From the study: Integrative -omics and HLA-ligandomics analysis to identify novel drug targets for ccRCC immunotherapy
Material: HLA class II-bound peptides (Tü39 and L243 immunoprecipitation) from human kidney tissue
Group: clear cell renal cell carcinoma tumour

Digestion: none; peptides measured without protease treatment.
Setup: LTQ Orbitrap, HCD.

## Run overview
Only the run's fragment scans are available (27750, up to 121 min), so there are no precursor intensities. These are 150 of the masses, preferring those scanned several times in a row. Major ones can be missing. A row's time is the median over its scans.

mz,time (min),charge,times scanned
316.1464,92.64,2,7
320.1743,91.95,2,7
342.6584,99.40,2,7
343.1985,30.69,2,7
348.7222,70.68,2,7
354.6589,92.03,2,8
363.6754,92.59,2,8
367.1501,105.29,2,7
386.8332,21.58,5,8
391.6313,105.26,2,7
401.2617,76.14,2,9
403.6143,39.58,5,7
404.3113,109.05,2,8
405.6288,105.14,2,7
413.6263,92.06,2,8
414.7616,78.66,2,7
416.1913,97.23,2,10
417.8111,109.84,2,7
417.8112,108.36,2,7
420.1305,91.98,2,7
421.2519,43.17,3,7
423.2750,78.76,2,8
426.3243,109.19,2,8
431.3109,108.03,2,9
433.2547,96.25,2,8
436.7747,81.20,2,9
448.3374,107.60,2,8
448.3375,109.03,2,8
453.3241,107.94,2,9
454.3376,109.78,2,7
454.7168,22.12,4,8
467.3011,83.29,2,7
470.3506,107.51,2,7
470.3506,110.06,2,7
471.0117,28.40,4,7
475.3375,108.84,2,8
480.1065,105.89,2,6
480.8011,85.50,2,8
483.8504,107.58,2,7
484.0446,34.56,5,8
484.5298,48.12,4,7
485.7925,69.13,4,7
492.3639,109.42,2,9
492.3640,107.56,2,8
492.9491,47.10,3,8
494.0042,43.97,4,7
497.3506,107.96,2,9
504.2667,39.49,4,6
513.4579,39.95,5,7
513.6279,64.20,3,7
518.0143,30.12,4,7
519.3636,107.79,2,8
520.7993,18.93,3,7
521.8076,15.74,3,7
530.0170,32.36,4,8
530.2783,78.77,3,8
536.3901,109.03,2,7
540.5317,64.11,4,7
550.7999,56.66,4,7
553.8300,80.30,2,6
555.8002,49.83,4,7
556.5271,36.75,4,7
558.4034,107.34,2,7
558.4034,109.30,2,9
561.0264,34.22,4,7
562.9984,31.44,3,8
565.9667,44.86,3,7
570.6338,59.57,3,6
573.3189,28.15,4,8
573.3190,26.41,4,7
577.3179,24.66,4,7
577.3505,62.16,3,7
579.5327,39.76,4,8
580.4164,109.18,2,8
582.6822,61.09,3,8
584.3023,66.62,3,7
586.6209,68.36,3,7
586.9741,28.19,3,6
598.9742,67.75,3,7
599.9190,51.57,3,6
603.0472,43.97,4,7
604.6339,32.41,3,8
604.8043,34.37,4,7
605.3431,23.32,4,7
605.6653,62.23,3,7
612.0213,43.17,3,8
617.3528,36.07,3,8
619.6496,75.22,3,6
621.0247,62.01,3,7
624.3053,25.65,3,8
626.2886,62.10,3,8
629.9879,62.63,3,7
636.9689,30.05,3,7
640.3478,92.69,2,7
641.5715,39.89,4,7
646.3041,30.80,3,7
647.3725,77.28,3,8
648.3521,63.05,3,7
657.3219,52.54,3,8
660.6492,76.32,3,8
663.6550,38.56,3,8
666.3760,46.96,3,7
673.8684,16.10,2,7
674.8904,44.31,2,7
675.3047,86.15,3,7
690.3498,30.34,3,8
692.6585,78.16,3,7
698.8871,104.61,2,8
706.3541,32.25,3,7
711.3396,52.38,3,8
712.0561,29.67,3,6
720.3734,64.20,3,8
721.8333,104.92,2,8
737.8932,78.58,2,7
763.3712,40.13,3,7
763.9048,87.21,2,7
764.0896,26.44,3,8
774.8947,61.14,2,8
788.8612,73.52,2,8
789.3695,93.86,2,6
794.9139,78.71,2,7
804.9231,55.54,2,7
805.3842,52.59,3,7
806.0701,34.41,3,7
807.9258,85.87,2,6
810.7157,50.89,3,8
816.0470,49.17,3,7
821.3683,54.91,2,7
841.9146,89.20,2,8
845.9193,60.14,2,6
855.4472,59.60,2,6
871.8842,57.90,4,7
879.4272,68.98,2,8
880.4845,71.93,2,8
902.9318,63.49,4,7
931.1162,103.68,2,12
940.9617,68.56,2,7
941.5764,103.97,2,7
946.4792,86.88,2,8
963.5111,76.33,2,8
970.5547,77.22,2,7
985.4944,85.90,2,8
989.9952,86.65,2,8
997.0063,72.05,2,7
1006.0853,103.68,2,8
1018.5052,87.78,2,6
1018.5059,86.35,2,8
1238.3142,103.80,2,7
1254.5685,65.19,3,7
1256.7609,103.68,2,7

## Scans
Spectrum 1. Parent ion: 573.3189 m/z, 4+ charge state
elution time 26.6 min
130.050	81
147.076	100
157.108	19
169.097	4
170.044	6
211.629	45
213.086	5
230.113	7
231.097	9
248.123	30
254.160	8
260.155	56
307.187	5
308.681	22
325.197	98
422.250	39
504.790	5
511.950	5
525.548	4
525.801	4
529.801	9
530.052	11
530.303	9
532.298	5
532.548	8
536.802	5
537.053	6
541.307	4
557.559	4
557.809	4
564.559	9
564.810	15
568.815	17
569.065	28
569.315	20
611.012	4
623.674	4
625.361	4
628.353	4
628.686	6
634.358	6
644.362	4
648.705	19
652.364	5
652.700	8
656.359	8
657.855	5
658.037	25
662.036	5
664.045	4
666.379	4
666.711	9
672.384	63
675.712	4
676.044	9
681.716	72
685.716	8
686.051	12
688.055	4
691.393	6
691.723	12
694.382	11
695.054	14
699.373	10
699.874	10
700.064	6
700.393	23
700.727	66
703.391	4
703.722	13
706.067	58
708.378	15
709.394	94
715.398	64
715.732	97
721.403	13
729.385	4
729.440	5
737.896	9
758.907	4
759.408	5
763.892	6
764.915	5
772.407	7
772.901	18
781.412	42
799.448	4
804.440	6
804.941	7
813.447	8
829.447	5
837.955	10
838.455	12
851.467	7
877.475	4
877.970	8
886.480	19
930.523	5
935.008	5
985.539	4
Peaks accounted for: y1 (147.076); y2 (248.123); y12^2 (652.364); y15^2 (737.896); y16^2 (781.412); y17^2 (837.955); y18^2 (886.480); y19^2 (935.008); y19^3 (623.674); b2 (254.160); b3 (325.197); b4 (422.250); b4^2 (211.629); b5^2 (260.155); b6^2 (308.681); b7 (729.440); b10 (930.523); b15^3 (511.950); b17^2 (851.467); b19^3 (634.358); b20^3 (658.037); b21^3 (681.716); b22^3 (715.398); y1-NH3 (130.050); y2-H2O (230.113); y2-NH3 (231.097); y15-NH3^2 (729.385); y16-H2O^2 (772.407); y16-NH3^2 (772.901); y17-NH3^2 (829.447); y18-H2O^2 (877.475); y18-NH3^2 (877.970); b3-H2O (307.187); b8-NH3 (799.448); b15-NH3^2 (758.907); prec-H2O^4 (568.815); prec-NH3^4 (569.065); int PA (169.097); prec-NH3^4+i (569.315); b22^3+i (715.732); b15-NH3^2+i (759.408); y17^2+i (838.455)
Likeliest peptide: RPAPPPISGGGYRARPAKAAATQ
Estimated probability: 99%
Other possibilities: none in contention
Protein: Fibrinogen beta chain (FGB, P02675)

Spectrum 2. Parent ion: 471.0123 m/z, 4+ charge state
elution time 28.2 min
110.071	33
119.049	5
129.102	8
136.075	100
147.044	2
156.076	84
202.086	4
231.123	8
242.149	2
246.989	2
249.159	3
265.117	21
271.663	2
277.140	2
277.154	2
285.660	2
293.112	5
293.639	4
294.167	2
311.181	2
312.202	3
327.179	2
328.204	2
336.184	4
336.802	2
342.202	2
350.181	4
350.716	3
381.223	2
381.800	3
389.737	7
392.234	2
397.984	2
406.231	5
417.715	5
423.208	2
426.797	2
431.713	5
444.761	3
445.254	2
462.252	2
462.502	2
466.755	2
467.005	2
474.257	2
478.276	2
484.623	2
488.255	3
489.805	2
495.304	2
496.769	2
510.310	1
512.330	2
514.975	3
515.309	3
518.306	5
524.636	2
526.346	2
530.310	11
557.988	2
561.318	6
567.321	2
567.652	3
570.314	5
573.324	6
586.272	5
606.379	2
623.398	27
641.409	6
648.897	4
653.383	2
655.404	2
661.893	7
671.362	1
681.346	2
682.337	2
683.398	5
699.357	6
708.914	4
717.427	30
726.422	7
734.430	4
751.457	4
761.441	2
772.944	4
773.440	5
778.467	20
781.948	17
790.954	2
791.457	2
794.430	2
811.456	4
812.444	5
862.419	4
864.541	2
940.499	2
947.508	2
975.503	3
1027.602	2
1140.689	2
Peaks accounted for: y1 (156.076); y7 (778.467); y7^2 (389.737); y9^2 (510.310); y12^3 (484.623); y13^3 (530.310); y13^4 (397.984); y14^3 (573.324); b2 (293.112); b4 (586.272); b4^2 (293.639); b5 (699.357); b5^2 (350.181); b6 (862.419); b6^2 (431.713); b7 (975.503); b7^2 (488.255); y7-NH3 (761.441); y7-NH3^2 (381.223); y8-NH3^2 (445.254); b5-H2O (681.346); a2 (265.117); a5 (671.362); a7 (947.508); prec-NH3^4 (466.755); int LQ (242.149); int IY-CO (249.159); int IY (277.154); int HR (294.167); int PGR (311.181); int EHR (423.208); int PGRLA (495.304); int HRIY (570.314); int PGRLAK (623.398); imm H (110.071); imm Y (136.075); prec-NH3^4+i (467.005)
Likeliest peptide: YEHRIYLQPGRLAKH
Estimated probability: 99%
Other possibilities: none in contention
Protein: Inter-alpha-trypsin inhibitor heavy chain H2 (ITIH2, P19823)

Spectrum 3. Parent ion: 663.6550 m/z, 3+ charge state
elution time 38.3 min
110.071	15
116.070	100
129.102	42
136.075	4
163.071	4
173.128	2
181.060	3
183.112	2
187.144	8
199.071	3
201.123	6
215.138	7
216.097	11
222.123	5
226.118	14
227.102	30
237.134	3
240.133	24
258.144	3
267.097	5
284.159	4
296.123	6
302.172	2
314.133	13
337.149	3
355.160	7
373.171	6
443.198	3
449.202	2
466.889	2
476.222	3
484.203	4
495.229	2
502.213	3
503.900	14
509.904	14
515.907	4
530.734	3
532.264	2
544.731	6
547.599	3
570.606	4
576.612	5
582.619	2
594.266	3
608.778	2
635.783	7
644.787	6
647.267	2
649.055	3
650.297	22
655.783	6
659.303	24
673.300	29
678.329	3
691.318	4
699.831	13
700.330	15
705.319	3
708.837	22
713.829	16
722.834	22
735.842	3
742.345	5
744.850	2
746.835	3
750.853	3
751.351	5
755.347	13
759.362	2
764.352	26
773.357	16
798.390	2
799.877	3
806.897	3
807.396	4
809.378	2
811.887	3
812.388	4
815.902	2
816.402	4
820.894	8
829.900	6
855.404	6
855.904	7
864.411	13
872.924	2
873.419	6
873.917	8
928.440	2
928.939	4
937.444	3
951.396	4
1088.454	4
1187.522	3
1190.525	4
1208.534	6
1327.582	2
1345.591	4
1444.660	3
Peaks accounted for: y1 (116.070); b2 (258.144); b3 (373.171); b4 (502.213); b10 (1208.534); b11 (1345.591); b11^2 (673.300); b12 (1444.660); b12^2 (722.834); b13^2 (773.357); b14^2 (829.900); b15^2 (873.419); b16^2 (937.444); y2-H2O (226.118); y2-NH3 (227.102); y3-NH3 (314.133); b2-H2O (240.133); b3-H2O (355.160); b4-H2O (484.203); b5-H2O (647.267); b10-H2O (1190.525); b11-H2O (1327.582); b12-H2O^2 (713.829); b13-H2O^2 (764.352); b14-H2O^2 (820.894); b15-H2O^2 (864.411); b16-H2O^2 (928.440); b16-NH3^2 (928.939); int VT-CO (173.128); int VT-H2O (183.112); int TL-CO (187.144); int VT (201.123); int TL (215.138); int SQ (216.097); int HV (237.134); int TLS-H2O (284.159); int TLS (302.172); imm H (110.071); imm Y (136.075); b15^2+i (873.917)
Likeliest peptide: EKDEYACRVNHVTLSQP
Estimated probability: 99%
Other possibilities: none in contention
Protein: Beta-2-microglobulin (B2M, P61769)

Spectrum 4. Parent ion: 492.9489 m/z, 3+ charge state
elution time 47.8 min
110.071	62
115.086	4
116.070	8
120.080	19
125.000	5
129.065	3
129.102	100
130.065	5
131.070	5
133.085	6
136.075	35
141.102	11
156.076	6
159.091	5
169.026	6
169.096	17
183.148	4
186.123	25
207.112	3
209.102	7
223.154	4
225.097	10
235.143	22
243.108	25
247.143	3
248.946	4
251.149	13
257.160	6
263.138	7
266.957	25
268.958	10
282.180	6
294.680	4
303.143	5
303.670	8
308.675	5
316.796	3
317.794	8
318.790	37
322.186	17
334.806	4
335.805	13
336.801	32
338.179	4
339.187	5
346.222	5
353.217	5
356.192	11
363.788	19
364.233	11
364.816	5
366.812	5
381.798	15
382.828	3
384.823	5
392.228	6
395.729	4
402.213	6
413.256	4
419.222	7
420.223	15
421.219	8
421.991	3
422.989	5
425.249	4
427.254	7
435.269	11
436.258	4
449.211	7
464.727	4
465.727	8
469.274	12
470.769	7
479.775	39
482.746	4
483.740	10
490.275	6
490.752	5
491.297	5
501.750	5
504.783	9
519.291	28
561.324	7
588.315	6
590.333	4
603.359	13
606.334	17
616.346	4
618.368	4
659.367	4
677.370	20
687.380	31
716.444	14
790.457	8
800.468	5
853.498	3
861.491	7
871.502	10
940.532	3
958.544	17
Peaks accounted for: y2 (243.108); y3 (356.192); y4 (469.274); y4^2 (235.143); y5 (606.334); y5^2 (303.670); y6 (677.370); y6^2 (339.187); y7 (790.457); y7^2 (395.729); y8 (861.491); y9 (958.544); y9^2 (479.775); b2 (129.065); b3 (257.160); b4 (420.223); b5 (519.291); b6 (616.346); b6^2 (308.675); b7 (687.380); b8 (800.468); b9 (871.502); b9^2 (436.258); b10^2 (504.783); b11^2 (561.324); y2-H2O (225.097); y3-H2O (338.179); y6-H2O (659.367); y9-H2O (940.532); y9-H2O^2 (470.769); b3-H2O^2 (120.080); b4-H2O (402.213); a4 (392.228); a5 (491.297); int PA-CO (141.102); int PA (169.096); int GK (186.123); int AH (209.102); int HL-CO (223.154); int HL (251.149); int YV (263.138); int PAI (282.180); int IAH (322.186); int PAIA (353.217); int HLI (364.233); int IAHL (435.269); int PAIAH (490.275); int PAIAHL (603.359); imm H (110.071); imm Y (136.075)
Likeliest peptide: AGKYVPAIAHLIHS
Estimated probability: 99%
Other possibilities: none in contention
Protein: Probable serine carboxypeptidase CPVL (CPVL, Q9H3G5)

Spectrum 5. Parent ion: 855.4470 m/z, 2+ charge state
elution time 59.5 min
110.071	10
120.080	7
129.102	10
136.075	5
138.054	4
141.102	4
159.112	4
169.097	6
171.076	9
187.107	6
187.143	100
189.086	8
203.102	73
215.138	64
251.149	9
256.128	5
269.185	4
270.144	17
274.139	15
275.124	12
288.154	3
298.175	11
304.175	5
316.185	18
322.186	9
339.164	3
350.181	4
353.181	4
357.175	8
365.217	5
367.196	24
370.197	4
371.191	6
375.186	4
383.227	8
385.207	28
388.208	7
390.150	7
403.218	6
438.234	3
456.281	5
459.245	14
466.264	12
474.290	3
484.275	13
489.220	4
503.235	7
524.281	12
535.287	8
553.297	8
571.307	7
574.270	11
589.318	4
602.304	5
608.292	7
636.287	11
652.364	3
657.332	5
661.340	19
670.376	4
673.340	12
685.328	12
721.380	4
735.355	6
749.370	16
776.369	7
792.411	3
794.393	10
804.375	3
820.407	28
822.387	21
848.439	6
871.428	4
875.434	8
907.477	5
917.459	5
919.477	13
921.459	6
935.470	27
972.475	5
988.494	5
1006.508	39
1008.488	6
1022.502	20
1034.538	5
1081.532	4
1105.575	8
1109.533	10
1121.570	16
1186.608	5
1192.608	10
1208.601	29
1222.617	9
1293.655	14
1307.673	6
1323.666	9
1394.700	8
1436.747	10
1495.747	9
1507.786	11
Peaks accounted for: y2 (203.102); y3 (274.139); y5 (524.281); y6 (661.340); y7 (776.369); y8 (875.434); y9 (1022.502); y10 (1121.570); y11 (1208.601); y12 (1307.673); y13 (1394.700); y14 (1495.747); b2 (215.138); b3 (316.185); b4 (403.218); b6 (589.318); b11 (1186.608); b12 (1323.666); b13 (1436.747); b14 (1507.786); y3-H2O (256.128); b3-H2O (298.175); b4-H2O (385.207); b5-H2O (484.275); b6-H2O (571.307); b7-H2O (670.376); a2 (187.143); int AP-CO (141.102); int SV-CO (159.112); int AP (169.097); int TS-H2O (171.076); int SV (187.107); int TS (189.086); int HL (251.149); int TSV-H2O (270.144); int HH (275.124); int TSV (288.154); int HLA (322.186); int TSVS (375.186); int HHL (388.208); int DHH (390.150); int HHLA (459.245); int VDHH (489.220); int DHHL (503.235); imm H (110.071); imm F (120.080)
Likeliest peptide: TLTSVSVFVDHHLAPS
Estimated probability: 99%
Other possibilities: none in contention
Protein: Complement C4-A (C4A, P0C0L4) (or a close relative)

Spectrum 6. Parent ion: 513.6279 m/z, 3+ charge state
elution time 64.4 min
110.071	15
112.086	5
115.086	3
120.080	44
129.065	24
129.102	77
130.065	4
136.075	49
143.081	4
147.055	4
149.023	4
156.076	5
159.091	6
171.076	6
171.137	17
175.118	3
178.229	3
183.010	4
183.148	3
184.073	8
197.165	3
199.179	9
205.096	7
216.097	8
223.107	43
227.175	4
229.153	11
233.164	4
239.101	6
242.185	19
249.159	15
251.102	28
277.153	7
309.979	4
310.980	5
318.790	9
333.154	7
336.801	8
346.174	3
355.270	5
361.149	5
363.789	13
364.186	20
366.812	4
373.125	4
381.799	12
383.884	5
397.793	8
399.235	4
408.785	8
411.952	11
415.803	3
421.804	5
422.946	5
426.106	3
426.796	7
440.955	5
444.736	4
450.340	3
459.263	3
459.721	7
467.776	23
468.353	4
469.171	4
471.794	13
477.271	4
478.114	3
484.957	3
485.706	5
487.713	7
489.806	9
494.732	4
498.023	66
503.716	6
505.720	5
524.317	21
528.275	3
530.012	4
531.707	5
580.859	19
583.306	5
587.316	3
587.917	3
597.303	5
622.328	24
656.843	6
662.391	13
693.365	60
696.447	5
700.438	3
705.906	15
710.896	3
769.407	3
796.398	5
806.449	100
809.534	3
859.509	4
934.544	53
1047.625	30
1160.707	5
Peaks accounted for: y2 (239.101); y5 (622.328); y6 (693.365); y7 (806.449); y8 (934.544); y8^2 (467.776); y9 (1047.625); y9^2 (524.317); y10 (1160.707); y10^2 (580.859); y11^2 (662.391); y12^2 (705.906); b2 (129.065); b3 (216.097); y8-NH3^2 (459.263); b4-H2O (361.149); b6-H2O (587.316); int SYI-H2O (346.174); int ILK (355.270); int SYI (364.186); int ILKL (468.353); int SYIL (477.271); imm R-NH3 (112.086); imm Y (136.075)
Likeliest peptide: GASYILKLANRLYG
Estimated probability: 99%
Other possibilities: none in contention
Protein: Leukocyte elastase inhibitor (SERPINB1, P30740)

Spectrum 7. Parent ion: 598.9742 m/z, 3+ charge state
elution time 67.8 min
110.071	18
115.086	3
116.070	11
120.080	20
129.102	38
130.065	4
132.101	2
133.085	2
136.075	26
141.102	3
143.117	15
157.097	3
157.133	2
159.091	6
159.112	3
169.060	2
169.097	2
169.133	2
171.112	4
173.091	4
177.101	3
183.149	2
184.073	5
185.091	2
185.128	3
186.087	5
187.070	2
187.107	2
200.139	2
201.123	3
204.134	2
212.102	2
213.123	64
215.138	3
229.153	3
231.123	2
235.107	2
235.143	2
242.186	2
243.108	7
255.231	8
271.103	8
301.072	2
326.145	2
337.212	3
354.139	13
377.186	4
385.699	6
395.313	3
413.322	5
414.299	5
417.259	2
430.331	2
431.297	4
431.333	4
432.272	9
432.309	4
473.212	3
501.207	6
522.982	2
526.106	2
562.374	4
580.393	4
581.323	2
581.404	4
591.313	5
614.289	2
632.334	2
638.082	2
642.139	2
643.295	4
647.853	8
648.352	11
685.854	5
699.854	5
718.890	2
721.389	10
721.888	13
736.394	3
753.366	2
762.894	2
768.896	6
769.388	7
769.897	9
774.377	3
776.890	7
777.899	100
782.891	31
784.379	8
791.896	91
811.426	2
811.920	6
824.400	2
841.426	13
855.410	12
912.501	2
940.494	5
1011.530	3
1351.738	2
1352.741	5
Peaks accounted for: y1 (116.070); y2 (213.123); y7 (784.379); y8 (855.410); y11^2 (591.313); y12^2 (647.853); y13^2 (721.389); b2 (169.060); b4 (354.139); b5 (501.207); b6 (614.289); b7^2 (385.699); b8 (841.426); b9 (940.494); b10 (1011.530); b12^2 (648.352); b13^2 (699.854); b15^2 (791.896); b7-NH3 (753.366); b7-NH3^2 (377.186); b8-NH3 (824.400); b15-H2O^2 (782.891); a4 (326.145); a5 (473.212); a9 (912.501); int AV-CO (143.117); int PS-CO (157.097); int AV (171.112); int PS (185.091); int GQ (186.087); int GGQ (243.108); int FLR (417.259); imm F (120.080); y13^2+i (721.888)
Likeliest peptide: [-17.0265]-QGGQFLRAVAQRCPSPP
Estimated probability: 99%
Other possibilities: none in contention
Protein: Palmitoyl-protein thioesterase 1 (PPT1, P50897)

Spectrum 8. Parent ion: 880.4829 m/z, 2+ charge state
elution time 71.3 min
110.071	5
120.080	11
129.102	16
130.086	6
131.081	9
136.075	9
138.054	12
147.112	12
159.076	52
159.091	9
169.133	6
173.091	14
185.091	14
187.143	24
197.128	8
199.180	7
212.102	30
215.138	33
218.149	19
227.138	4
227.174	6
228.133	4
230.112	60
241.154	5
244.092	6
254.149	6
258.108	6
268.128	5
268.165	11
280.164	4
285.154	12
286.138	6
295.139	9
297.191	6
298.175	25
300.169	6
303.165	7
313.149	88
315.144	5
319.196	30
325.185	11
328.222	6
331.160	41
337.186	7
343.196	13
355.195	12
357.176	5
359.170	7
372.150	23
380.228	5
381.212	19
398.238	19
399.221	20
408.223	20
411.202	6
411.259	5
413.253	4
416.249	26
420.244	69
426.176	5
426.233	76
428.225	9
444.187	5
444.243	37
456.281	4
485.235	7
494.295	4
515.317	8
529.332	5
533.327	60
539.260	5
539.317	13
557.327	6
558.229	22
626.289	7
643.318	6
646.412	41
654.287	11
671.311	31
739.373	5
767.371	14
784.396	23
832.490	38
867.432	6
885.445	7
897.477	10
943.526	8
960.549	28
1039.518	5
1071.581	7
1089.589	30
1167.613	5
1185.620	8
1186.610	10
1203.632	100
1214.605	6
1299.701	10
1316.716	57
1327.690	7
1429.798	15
Peaks accounted for: y1 (147.112); y2 (218.149); y3 (319.196); y4 (420.244); y5 (533.327); y6 (646.412); y7 (832.490); y8 (960.549); y9 (1089.589); y10 (1203.632); y11 (1316.716); y12 (1429.798); b2 (159.076); b3 (230.112); b4 (331.160); b5 (444.243); b6 (557.327); y1-H2O (129.102); y1-NH3 (130.086); y5-H2O (515.317); y8-NH3 (943.526); y9-H2O (1071.581); y10-H2O (1185.620); y10-NH3 (1186.610); y11-NH3 (1299.701); b3-H2O (212.102); b4-H2O (313.149); b5-H2O (426.233); b6-H2O (539.317); a2 (131.081); a4 (303.165); a5 (416.249); a6 (529.332); int AT (173.091); int TL-CO (187.143); int TL-H2O (197.128); int LI-CO (199.180); int TL (215.138); int LI (227.174); int IN (228.133); int NE (244.092); int EQ (258.108); int WL (300.169); int QW (315.144); int TLI (328.222); int GATL (343.196); int INE (357.176); int NEQ (372.150); int WLL (413.253); int EQW-H2O (426.176); int QWL (428.225); int EQW (444.187); int INEQ (485.235); int NEQW (558.229); imm W (159.091)
Likeliest peptide: TGATLINEQWLLTTAK
Estimated probability: 99%
Other possibilities: none in contention
Protein: Haptoglobin (HP, P00738) (or a close relative)

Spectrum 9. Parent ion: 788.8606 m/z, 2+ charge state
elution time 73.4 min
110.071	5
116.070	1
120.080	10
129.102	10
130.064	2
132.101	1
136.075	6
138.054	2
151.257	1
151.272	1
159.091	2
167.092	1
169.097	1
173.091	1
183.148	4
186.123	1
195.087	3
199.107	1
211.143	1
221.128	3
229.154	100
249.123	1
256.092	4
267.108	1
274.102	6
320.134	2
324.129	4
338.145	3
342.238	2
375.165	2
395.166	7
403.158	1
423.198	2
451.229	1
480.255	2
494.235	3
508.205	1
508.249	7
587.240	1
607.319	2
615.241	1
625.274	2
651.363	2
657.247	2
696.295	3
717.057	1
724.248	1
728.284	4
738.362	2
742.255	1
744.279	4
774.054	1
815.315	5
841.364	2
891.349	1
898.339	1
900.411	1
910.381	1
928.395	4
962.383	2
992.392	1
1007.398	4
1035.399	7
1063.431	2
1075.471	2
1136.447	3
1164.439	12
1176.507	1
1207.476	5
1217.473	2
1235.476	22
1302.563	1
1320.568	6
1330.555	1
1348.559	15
Peaks accounted for: y1 (132.101); y2 (229.154); y3 (342.238); b3 (274.102); b5 (508.205); b7 (742.255); b9 (898.339); b10 (1035.399); b11 (1164.439); b12 (1235.476); b13 (1348.559); y2-H2O (211.143); b3-H2O (256.092); b4-H2O (403.158); b12-H2O (1217.473); b13-H2O (1330.555); a10 (1007.398); a11 (1136.447); a12 (1207.476); a13 (1320.568); int GH-CO (167.092); int GH (195.087); int TF-CO (221.128); int TF (249.123); int HE (267.108); int HEA-H2O (320.134); int GHE (324.129); int HEA (338.145); int GHEA (395.166); int VGHE (423.198); int HEAL (451.229); imm H (110.071); imm F (120.080)
Likeliest peptide: GDTFSCMVGHEALPL
Estimated probability: 99%
Other possibilities: none in contention
Protein: Immunoglobulin heavy constant alpha 1 (IGHA1, P01876)

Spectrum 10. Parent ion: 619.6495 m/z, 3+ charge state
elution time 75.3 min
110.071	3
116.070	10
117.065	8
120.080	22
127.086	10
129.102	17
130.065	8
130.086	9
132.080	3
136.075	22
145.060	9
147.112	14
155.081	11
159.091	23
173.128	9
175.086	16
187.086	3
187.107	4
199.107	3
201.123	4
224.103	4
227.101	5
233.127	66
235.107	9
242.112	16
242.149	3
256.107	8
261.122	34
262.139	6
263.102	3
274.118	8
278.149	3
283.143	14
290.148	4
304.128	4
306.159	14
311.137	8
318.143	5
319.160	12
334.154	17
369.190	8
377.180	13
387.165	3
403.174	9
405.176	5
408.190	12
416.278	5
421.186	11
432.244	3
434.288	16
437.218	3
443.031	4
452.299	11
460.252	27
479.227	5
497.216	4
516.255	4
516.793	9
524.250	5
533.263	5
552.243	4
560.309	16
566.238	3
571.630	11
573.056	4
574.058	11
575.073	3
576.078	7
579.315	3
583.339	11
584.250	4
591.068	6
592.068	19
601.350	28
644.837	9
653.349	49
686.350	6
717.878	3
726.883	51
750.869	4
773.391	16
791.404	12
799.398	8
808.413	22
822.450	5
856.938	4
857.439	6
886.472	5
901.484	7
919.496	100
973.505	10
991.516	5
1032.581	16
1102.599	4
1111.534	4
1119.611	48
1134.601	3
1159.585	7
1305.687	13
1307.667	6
Peaks accounted for: y1 (147.112); y2 (262.139); y3 (319.160); y4 (432.244); y5 (579.315); y7 (822.450); y8 (919.496); y8^2 (460.252); y9 (1032.581); y9^2 (516.793); y10 (1119.611); y10^2 (560.309); y11 (1305.687); y11^2 (653.349); y12^2 (726.883); y13^2 (808.413); y14^2 (856.938); y14^3 (571.630); b2 (145.060); b3 (242.112); b4 (405.176); b5 (552.243); y1-H2O (129.102); y1-NH3 (130.086); y8-H2O (901.484); y11-NH3^2 (644.837); y12-H2O^2 (717.878); b3-H2O (224.103); b4-H2O (387.165); a2 (117.065); a4 (377.180); a5 (524.250); int GP-CO (127.086); int GP (155.081); int SL-CO (173.128); int SL (201.123); int PY-CO (233.127); int WS-H2O (256.107); int PY (261.122); int WS (274.118); int YF-CO (283.143); int FW-CO (306.159); int YF (311.137); int GPY (318.143); int FW (334.154); int FWS-H2O (403.174); int PYF (408.190); int FWS (421.186); int YFW (497.216); int YFWS (584.250); imm F (120.080); imm Y (136.075); imm W (159.091); y14^2+i (857.439)
Likeliest peptide: SGPYFWSLPSRFLGDK
Estimated probability: 99%
Other possibilities: none in contention
Protein: Basement membrane-specific heparan sulfate proteoglycan core protein (HSPG2, P98160)

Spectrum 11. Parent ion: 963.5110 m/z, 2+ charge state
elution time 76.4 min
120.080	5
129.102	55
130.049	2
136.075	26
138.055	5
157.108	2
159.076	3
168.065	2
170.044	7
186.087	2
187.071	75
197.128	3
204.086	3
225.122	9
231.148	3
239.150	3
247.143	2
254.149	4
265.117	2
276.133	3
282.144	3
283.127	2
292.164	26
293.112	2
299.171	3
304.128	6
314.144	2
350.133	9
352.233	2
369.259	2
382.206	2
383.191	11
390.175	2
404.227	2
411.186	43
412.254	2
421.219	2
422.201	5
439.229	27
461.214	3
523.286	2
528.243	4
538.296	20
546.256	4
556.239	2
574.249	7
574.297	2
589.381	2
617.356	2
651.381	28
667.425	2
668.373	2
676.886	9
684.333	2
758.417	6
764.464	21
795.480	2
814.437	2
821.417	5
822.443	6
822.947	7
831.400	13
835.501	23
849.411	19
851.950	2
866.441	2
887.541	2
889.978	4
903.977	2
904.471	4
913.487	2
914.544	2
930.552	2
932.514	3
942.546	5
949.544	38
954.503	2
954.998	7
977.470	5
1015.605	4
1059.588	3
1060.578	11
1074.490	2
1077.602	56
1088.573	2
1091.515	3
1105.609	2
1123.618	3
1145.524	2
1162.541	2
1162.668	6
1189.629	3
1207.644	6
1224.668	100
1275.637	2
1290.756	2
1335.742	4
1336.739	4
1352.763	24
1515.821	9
Peaks accounted for: y2 (283.127); y3 (439.229); y4 (538.296); y5 (651.381); y6 (764.464); y7 (835.501); y8 (949.544); y9 (1077.602); y10 (1224.668); y11 (1352.763); y11^2 (676.886); y12 (1515.821); y12^2 (758.417); b2 (225.122); b3 (282.144); b4 (411.186); b5 (574.249); b7 (849.411); b8 (977.470); b9 (1091.515); b9^2 (546.256); b10 (1162.541); b11 (1275.637); b14^2 (822.443); b15^2 (903.977); y3-H2O (421.219); y3-NH3 (422.201); y8-NH3 (932.514); y9-H2O (1059.588); y9-NH3 (1060.578); y10-NH3 (1207.644); y11-NH3 (1335.742); y11-NH3^2 (668.373); b3-NH3 (265.117); b5-H2O (556.239); b6-H2O (684.333); b7-H2O (831.400); b9-NH3 (1074.490); b10-NH3 (1145.524); a2 (197.128); a3 (254.149); a4 (383.191); a7 (821.417); prec-H2O^2 (954.503); prec-NH3^2 (954.998); int GE-CO (159.076); int NA (186.087); int GE (187.071); int FQ (276.133); int YK (292.164); int EY (293.112); int NAL (299.171); int QNA (314.144); int GEY (350.133); int LVR (369.259); int FQN (390.175); int KFQ (404.227); int NALL (412.254); int FQNA (461.214); imm F (120.080); imm Y (136.075); b14^2+i (822.947); b15^2+i (904.471); y11-NH3+i (1336.739)
Likeliest peptide: [-17.0265]-QLGEYKFQNALLVRYT
Estimated probability: 99%
Other possibilities: none in contention
Protein: Albumin (ALB, P02768)

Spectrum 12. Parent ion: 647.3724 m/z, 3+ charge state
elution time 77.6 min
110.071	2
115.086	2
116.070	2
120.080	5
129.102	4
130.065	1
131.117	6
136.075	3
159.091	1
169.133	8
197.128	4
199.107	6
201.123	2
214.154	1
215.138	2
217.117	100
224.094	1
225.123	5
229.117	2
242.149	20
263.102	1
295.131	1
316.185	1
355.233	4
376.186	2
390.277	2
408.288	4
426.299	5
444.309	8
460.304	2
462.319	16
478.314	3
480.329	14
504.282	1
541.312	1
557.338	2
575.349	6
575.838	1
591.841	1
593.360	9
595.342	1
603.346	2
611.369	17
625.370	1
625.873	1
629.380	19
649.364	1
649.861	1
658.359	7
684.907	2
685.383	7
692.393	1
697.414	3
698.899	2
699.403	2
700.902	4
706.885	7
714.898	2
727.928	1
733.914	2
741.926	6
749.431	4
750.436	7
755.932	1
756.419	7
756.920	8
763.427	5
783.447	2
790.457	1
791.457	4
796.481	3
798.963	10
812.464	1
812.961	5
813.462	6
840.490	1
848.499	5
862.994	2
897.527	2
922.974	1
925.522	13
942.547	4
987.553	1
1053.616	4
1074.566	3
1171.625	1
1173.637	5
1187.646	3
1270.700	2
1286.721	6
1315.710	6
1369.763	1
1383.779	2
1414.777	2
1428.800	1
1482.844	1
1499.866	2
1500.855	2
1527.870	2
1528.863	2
Peaks accounted for: y2 (217.117); y3 (316.185); b2 (242.149); b3 (355.233); b4 (541.312); b5 (697.414); b6 (796.481); b7 (925.522); b8 (1053.616); b10 (1315.710); b10^2 (658.359); b11 (1428.800); b11^2 (714.898); b12 (1527.870); b13^2 (812.961); y2-H2O (199.107); b2-NH3 (225.123); b9-H2O^2 (591.841); a2 (214.154); a7 (897.527); a12 (1499.866); int FDL (376.186); int VEKF (504.282); imm F (120.080); imm W (159.091); b13^2+i (813.462); b12+i (1528.863)
Likeliest peptide: LQIWRVEKFDLVPVPT
Estimated probability: 99%
Other possibilities: none in contention
Protein: Gelsolin (GSN, P06396)

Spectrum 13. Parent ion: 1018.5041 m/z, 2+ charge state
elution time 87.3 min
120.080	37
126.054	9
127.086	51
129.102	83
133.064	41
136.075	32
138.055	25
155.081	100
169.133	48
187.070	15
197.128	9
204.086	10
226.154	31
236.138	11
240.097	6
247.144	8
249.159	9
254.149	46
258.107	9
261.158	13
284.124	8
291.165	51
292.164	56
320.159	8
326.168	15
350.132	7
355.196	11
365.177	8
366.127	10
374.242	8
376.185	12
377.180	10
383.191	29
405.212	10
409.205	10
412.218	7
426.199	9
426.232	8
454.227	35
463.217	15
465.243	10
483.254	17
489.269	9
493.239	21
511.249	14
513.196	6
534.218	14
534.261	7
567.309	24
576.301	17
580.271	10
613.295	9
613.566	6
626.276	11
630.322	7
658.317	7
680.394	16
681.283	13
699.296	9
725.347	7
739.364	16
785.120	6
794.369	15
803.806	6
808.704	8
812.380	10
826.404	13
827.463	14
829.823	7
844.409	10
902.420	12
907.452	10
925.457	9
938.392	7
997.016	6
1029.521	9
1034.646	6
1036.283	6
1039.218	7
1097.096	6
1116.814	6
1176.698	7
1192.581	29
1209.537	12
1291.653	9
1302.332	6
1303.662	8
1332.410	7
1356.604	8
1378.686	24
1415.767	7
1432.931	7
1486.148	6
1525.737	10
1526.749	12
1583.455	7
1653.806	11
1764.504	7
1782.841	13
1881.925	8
Peaks accounted for: y3 (291.165); y4 (454.227); y5 (567.309); y6 (680.394); y7 (827.463); y9 (1029.521); y10 (1192.581); y11 (1291.653); y12 (1378.686); y13 (1525.737); y15 (1653.806); y16 (1782.841); y17 (1881.925); b2 (155.081); b3 (254.149); b4 (383.191); b6 (511.249); b7 (658.317); b9 (844.409); b12 (1209.537); b13 (1356.604); y8-NH3 (925.457); b3-H2O (236.138); b4-H2O (365.177); b6-H2O (493.239); b9-H2O (826.404); a2 (127.086); a3 (226.154); a4 (355.196); a6 (483.254); a7 (630.322); int PV-CO (169.133); int EG (187.070); int PV (197.128); int EGA-H2O (240.097); int EGA (258.107); int FL (261.158); int YK (292.164); int PVE (326.168); int SDF (350.132); int YSD (366.127); int FLL (374.242); int DFL (376.185); int AFSV (405.212); int SDFL (463.217); int DFLL (489.269); int YSDF (513.196); imm F (120.080); imm Y (136.075); y13+i (1526.749)
Likeliest peptide: GPVEGAFSVYSDFLLYKSG
Estimated probability: 99%
Other possibilities: none in contention
Protein: Cathepsin B (CTSB, P07858)

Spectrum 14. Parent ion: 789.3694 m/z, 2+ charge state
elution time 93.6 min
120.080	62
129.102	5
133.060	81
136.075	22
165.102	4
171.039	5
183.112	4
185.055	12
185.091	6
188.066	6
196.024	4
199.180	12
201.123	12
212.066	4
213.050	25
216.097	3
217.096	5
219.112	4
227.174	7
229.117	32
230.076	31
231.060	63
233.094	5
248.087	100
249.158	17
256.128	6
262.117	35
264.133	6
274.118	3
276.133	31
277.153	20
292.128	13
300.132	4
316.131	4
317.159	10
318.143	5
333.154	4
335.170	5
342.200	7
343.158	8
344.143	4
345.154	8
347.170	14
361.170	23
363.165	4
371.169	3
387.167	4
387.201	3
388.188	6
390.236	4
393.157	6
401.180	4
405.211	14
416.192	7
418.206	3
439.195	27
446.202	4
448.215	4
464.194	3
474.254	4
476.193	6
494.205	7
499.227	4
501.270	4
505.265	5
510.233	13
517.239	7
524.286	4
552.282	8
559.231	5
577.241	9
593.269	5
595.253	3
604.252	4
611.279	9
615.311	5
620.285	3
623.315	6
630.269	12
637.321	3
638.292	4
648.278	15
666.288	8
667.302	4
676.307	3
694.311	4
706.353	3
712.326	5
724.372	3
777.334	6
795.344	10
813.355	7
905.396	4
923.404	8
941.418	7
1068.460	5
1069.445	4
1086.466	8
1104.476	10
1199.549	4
Peaks accounted for: y1 (133.060); y2 (248.087); y3 (361.170); y4 (474.254); y5 (637.321); b3 (262.117); b4 (393.157); b5 (494.205); b6 (595.253); b7 (666.288); b8 (813.355); b9 (941.418); b10 (1104.476); y2-H2O (230.076); y2-NH3 (231.060); y3-H2O (343.158); y3-NH3 (344.143); y5-NH3 (620.285); b5-H2O (476.193); b6-H2O (577.241); b7-H2O (648.278); b8-H2O (795.344); b9-H2O (923.404); b10-H2O (1086.466); b11-H2O (1199.549); a7 (638.292); int II-CO (199.180); int ID-CO (201.123); int AF (219.112); int II (227.174); int ID (229.117); int MT (233.094); int YI-CO (249.158); int QY-CO (264.133); int FQ (276.133); int YI (277.153); int QY (292.128); int IID (342.200); int AFQ (347.170); int YII (390.236); int QYI (405.211); int FQY (439.195); int TAFQ (448.215); int YIID (505.265); int AFQY (510.233); int FQYI (552.282); imm F (120.080); imm Y (136.075)
Likeliest peptide: GGFMTTAFQYIIDN
Estimated probability: 99%
Other possibilities: none in contention
Protein: Cathepsin S (CTSS, P25774)

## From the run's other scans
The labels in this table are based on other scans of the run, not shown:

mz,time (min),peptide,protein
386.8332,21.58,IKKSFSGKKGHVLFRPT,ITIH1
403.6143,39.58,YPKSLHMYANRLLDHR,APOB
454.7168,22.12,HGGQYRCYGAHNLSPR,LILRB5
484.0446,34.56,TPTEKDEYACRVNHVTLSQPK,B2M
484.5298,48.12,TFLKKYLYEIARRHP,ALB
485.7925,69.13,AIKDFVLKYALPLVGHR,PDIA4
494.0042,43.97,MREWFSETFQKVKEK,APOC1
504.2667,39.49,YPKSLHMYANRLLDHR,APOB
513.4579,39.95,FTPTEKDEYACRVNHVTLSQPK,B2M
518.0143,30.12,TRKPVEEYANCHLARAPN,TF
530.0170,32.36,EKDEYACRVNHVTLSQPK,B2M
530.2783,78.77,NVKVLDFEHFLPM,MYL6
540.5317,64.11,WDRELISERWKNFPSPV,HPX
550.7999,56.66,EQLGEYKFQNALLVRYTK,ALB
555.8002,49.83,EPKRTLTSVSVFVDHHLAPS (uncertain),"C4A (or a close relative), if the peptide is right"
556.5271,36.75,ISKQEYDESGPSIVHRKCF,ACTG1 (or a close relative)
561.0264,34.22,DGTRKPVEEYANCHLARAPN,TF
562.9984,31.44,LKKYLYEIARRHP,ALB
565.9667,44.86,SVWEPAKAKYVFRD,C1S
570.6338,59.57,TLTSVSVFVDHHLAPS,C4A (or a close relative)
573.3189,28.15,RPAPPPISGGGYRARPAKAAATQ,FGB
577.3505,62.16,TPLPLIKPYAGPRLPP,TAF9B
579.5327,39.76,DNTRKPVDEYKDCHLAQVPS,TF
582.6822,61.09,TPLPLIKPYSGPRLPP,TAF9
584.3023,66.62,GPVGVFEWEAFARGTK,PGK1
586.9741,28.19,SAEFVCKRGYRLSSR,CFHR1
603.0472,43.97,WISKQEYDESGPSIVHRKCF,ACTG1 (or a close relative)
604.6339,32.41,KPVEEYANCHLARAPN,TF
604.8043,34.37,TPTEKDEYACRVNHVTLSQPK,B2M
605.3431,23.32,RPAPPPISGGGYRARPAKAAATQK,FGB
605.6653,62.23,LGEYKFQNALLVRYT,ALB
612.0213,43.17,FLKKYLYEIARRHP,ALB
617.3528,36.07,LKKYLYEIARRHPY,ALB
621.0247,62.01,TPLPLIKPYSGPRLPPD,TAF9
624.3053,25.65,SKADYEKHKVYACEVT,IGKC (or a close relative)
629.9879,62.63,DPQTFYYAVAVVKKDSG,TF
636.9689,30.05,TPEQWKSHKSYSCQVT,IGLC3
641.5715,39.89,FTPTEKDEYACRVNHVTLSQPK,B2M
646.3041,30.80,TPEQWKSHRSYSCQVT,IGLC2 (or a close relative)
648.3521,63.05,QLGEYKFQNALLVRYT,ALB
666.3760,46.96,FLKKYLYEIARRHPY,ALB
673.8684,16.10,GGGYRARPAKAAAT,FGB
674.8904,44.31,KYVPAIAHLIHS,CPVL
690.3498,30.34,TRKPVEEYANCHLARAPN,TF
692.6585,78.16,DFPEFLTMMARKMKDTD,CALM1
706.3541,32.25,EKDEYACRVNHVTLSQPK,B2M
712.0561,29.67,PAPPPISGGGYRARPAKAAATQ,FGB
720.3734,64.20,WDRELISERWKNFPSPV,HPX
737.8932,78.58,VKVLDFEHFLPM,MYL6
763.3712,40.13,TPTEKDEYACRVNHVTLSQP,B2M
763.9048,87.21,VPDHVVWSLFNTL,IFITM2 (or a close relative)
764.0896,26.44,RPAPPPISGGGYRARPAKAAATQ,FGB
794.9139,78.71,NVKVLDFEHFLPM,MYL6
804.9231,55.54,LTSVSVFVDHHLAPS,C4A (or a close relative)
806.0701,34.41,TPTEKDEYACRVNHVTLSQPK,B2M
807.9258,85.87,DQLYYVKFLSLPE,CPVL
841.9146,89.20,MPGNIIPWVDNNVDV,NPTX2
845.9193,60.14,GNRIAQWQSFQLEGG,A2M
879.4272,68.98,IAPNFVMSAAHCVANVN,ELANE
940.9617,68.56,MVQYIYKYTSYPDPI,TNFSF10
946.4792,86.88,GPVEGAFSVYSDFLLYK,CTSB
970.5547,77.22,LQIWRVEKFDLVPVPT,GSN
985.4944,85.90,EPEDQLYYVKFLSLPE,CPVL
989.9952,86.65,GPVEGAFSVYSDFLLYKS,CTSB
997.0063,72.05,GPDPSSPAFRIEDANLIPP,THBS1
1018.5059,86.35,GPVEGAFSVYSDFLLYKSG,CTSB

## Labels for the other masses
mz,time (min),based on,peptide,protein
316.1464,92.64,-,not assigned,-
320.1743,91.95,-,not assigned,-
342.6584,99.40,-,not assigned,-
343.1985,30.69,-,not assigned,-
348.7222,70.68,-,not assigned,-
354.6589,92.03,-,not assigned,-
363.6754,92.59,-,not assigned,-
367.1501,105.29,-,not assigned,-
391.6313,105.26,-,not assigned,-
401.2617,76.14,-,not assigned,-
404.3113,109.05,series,"probably a PEG-type polymer or detergent, one of a series with steps of C2H4O",-
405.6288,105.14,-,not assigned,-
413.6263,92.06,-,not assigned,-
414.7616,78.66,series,"probably a PEG-type polymer or detergent, one of a series with steps of C2H4O",-
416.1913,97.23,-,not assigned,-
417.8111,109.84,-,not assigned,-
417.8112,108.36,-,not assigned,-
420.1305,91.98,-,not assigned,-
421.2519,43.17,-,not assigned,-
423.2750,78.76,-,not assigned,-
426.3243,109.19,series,"probably a PEG-type polymer or detergent, one of a series with steps of C2H4O",-
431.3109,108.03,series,"probably a PEG-type polymer or detergent, one of a series with steps of C2H4O",-
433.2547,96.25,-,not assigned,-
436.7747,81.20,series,"probably a PEG-type polymer or detergent, one of a series with steps of C2H4O",-
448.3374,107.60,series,"probably a PEG-type polymer or detergent, one of a series with steps of C2H4O",-
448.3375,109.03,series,"probably a PEG-type polymer or detergent, one of a series with steps of C2H4O",-
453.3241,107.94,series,"probably a PEG-type polymer or detergent, one of a series with steps of C2H4O",-
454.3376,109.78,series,"probably a PEG-type polymer or detergent, one of a series with steps of C2H4O",-
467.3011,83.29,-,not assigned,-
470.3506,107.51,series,"probably a PEG-type polymer or detergent, one of a series with steps of C2H4O",-
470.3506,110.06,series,"probably a PEG-type polymer or detergent, one of a series with steps of C2H4O",-
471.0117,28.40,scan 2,YEHRIYLQPGRLAKH,ITIH2
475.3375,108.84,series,"probably a PEG-type polymer or detergent, one of a series with steps of C2H4O",-
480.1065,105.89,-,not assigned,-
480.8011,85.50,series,"probably a PEG-type polymer or detergent, one of a series with steps of C2H4O",-
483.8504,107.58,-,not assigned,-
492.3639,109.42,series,"probably a PEG-type polymer or detergent, one of a series with steps of C2H4O",-
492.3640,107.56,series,"probably a PEG-type polymer or detergent, one of a series with steps of C2H4O",-
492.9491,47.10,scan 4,AGKYVPAIAHLIHS,CPVL
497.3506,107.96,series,"probably a PEG-type polymer or detergent, one of a series with steps of C2H4O",-
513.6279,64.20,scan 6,GASYILKLANRLYG,SERPINB1
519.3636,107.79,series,"probably a PEG-type polymer or detergent, one of a series with steps of C2H4O",-
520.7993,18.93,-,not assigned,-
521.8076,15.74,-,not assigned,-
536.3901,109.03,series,"probably a PEG-type polymer or detergent, one of a series with steps of C2H4O",-
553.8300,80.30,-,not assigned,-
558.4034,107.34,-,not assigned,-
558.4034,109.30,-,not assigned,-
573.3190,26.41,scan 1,RPAPPPISGGGYRARPAKAAATQ,FGB
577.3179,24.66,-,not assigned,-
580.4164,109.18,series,"probably a PEG-type polymer or detergent, one of a series with steps of C2H4O",-
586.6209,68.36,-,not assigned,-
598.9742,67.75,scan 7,[-17.0265]-QGGQFLRAVAQRCPSPP,PPT1
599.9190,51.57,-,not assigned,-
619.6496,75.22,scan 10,SGPYFWSLPSRFLGDK,HSPG2
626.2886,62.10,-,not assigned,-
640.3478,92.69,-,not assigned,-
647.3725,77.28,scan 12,LQIWRVEKFDLVPVPT,GSN
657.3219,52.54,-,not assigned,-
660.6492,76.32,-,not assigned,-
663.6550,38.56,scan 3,EKDEYACRVNHVTLSQP,B2M
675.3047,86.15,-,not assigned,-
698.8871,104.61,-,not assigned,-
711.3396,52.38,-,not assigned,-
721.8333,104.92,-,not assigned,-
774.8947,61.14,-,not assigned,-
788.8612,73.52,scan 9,GDTFSCMVGHEALPL,IGHA1
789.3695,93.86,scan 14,GGFMTTAFQYIIDN,CTSS
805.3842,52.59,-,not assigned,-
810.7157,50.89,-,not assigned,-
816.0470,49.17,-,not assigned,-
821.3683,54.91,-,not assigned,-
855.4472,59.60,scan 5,TLTSVSVFVDHHLAPS,C4A (or a close relative)
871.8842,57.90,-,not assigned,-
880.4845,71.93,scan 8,TGATLINEQWLLTTAK,HP (or a close relative)
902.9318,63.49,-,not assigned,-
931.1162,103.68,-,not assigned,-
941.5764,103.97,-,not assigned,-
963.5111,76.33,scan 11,[-17.0265]-QLGEYKFQNALLVRYT,ALB
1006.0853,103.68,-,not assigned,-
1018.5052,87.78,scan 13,GPVEGAFSVYSDFLLYKSG,CTSB
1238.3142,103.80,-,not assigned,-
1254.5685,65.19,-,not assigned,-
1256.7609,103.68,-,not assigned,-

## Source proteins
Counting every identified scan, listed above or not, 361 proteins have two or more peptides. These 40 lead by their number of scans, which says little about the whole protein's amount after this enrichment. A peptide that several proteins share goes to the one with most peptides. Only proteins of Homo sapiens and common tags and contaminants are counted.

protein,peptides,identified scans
"Albumin (ALB, P02768)",65,419
"Serotransferrin (TF, P02787)",42,212
"Probable serine carboxypeptidase CPVL (CPVL, Q9H3G5)",39,201
"Beta-2-microglobulin (B2M, P61769)",28,183
"Fibrinogen beta chain (FGB, P02675)",31,167
"Gelsolin (GSN, P06396)",54,162
"Alpha-1-antitrypsin (SERPINA1, P01009)",22,150
"Transforming growth factor-beta-induced protein ig-h3 (TGFBI, Q15582)",38,138
"Glyceraldehyde-3-phosphate dehydrogenase (GAPDH, P04406)",30,138
"Ferritin light chain (FTL, P02792)",24,111
"Cofilin-1 (CFL1, P23528)",26,97
"Hemopexin (HPX, P02790)",25,92
"Alpha-2-macroglobulin (A2M, P01023)",36,89
"Immunoglobulin lambda constant 2 (IGLC2, P0DOY2) (or a close relative)",19,83
"HLA class II histocompatibility antigen gamma chain (CD74, P04233)",23,78
"Cathepsin B (CTSB, P07858)",18,72
"HLA class II histocompatibility antigen, DR alpha chain (HLA-DRA, P01903)",37,70
"Apolipoprotein A-I (APOA1, P02647)",27,67
"Myosin light polypeptide 6 (MYL6, P60660)",11,67
"Inter-alpha-trypsin inhibitor heavy chain H1 (ITIH1, P19827)",12,66
"Complement C1s subcomponent (C1S, P09871)",16,64
"Apolipoprotein B-100 (APOB, P04114)",17,62
"Protein NDRG1 (NDRG1, Q92597)",16,62
"Complement C4-A (C4A, P0C0L4) (or a close relative)",14,61
"Immunoglobulin kappa constant (IGKC, P01834) (or a close relative)",8,54
"Kininogen-1 (KNG1, P01042)",15,53
"Serum amyloid A-1 protein (SAA1, P0DJI8) (or a close relative)",16,51
"Phosphoglycerate kinase 1 (PGK1, P00558)",14,49
"HLA class II histocompatibility antigen, DR beta 5 chain (HLA-DRB5, Q30154)",14,49
Immunoglobulin gamma-1 heavy chain (P0DOX5) (or a close relative),12,48
"Glucose-6-phosphate isomerase (GPI, P06744)",12,46
"Fibronectin (FN1, P02751)",18,44
"Leukocyte elastase inhibitor (SERPINB1, P30740)",11,44
"Histone H2B type 1-D (H2BC5, P58876) (or a close relative)",10,44
"Actin, cytoplasmic 2 (ACTG1, P63261)",13,43
"Palmitoyl-protein thioesterase 1 (PPT1, P50897)",9,43
"Haptoglobin (HP, P00738)",13,42
"Vimentin (VIM, P08670)",27,41
"Myosin-9 (MYH9, P35579)",19,41
"Immunoglobulin heavy constant alpha 1 (IGHA1, P01876)",11,40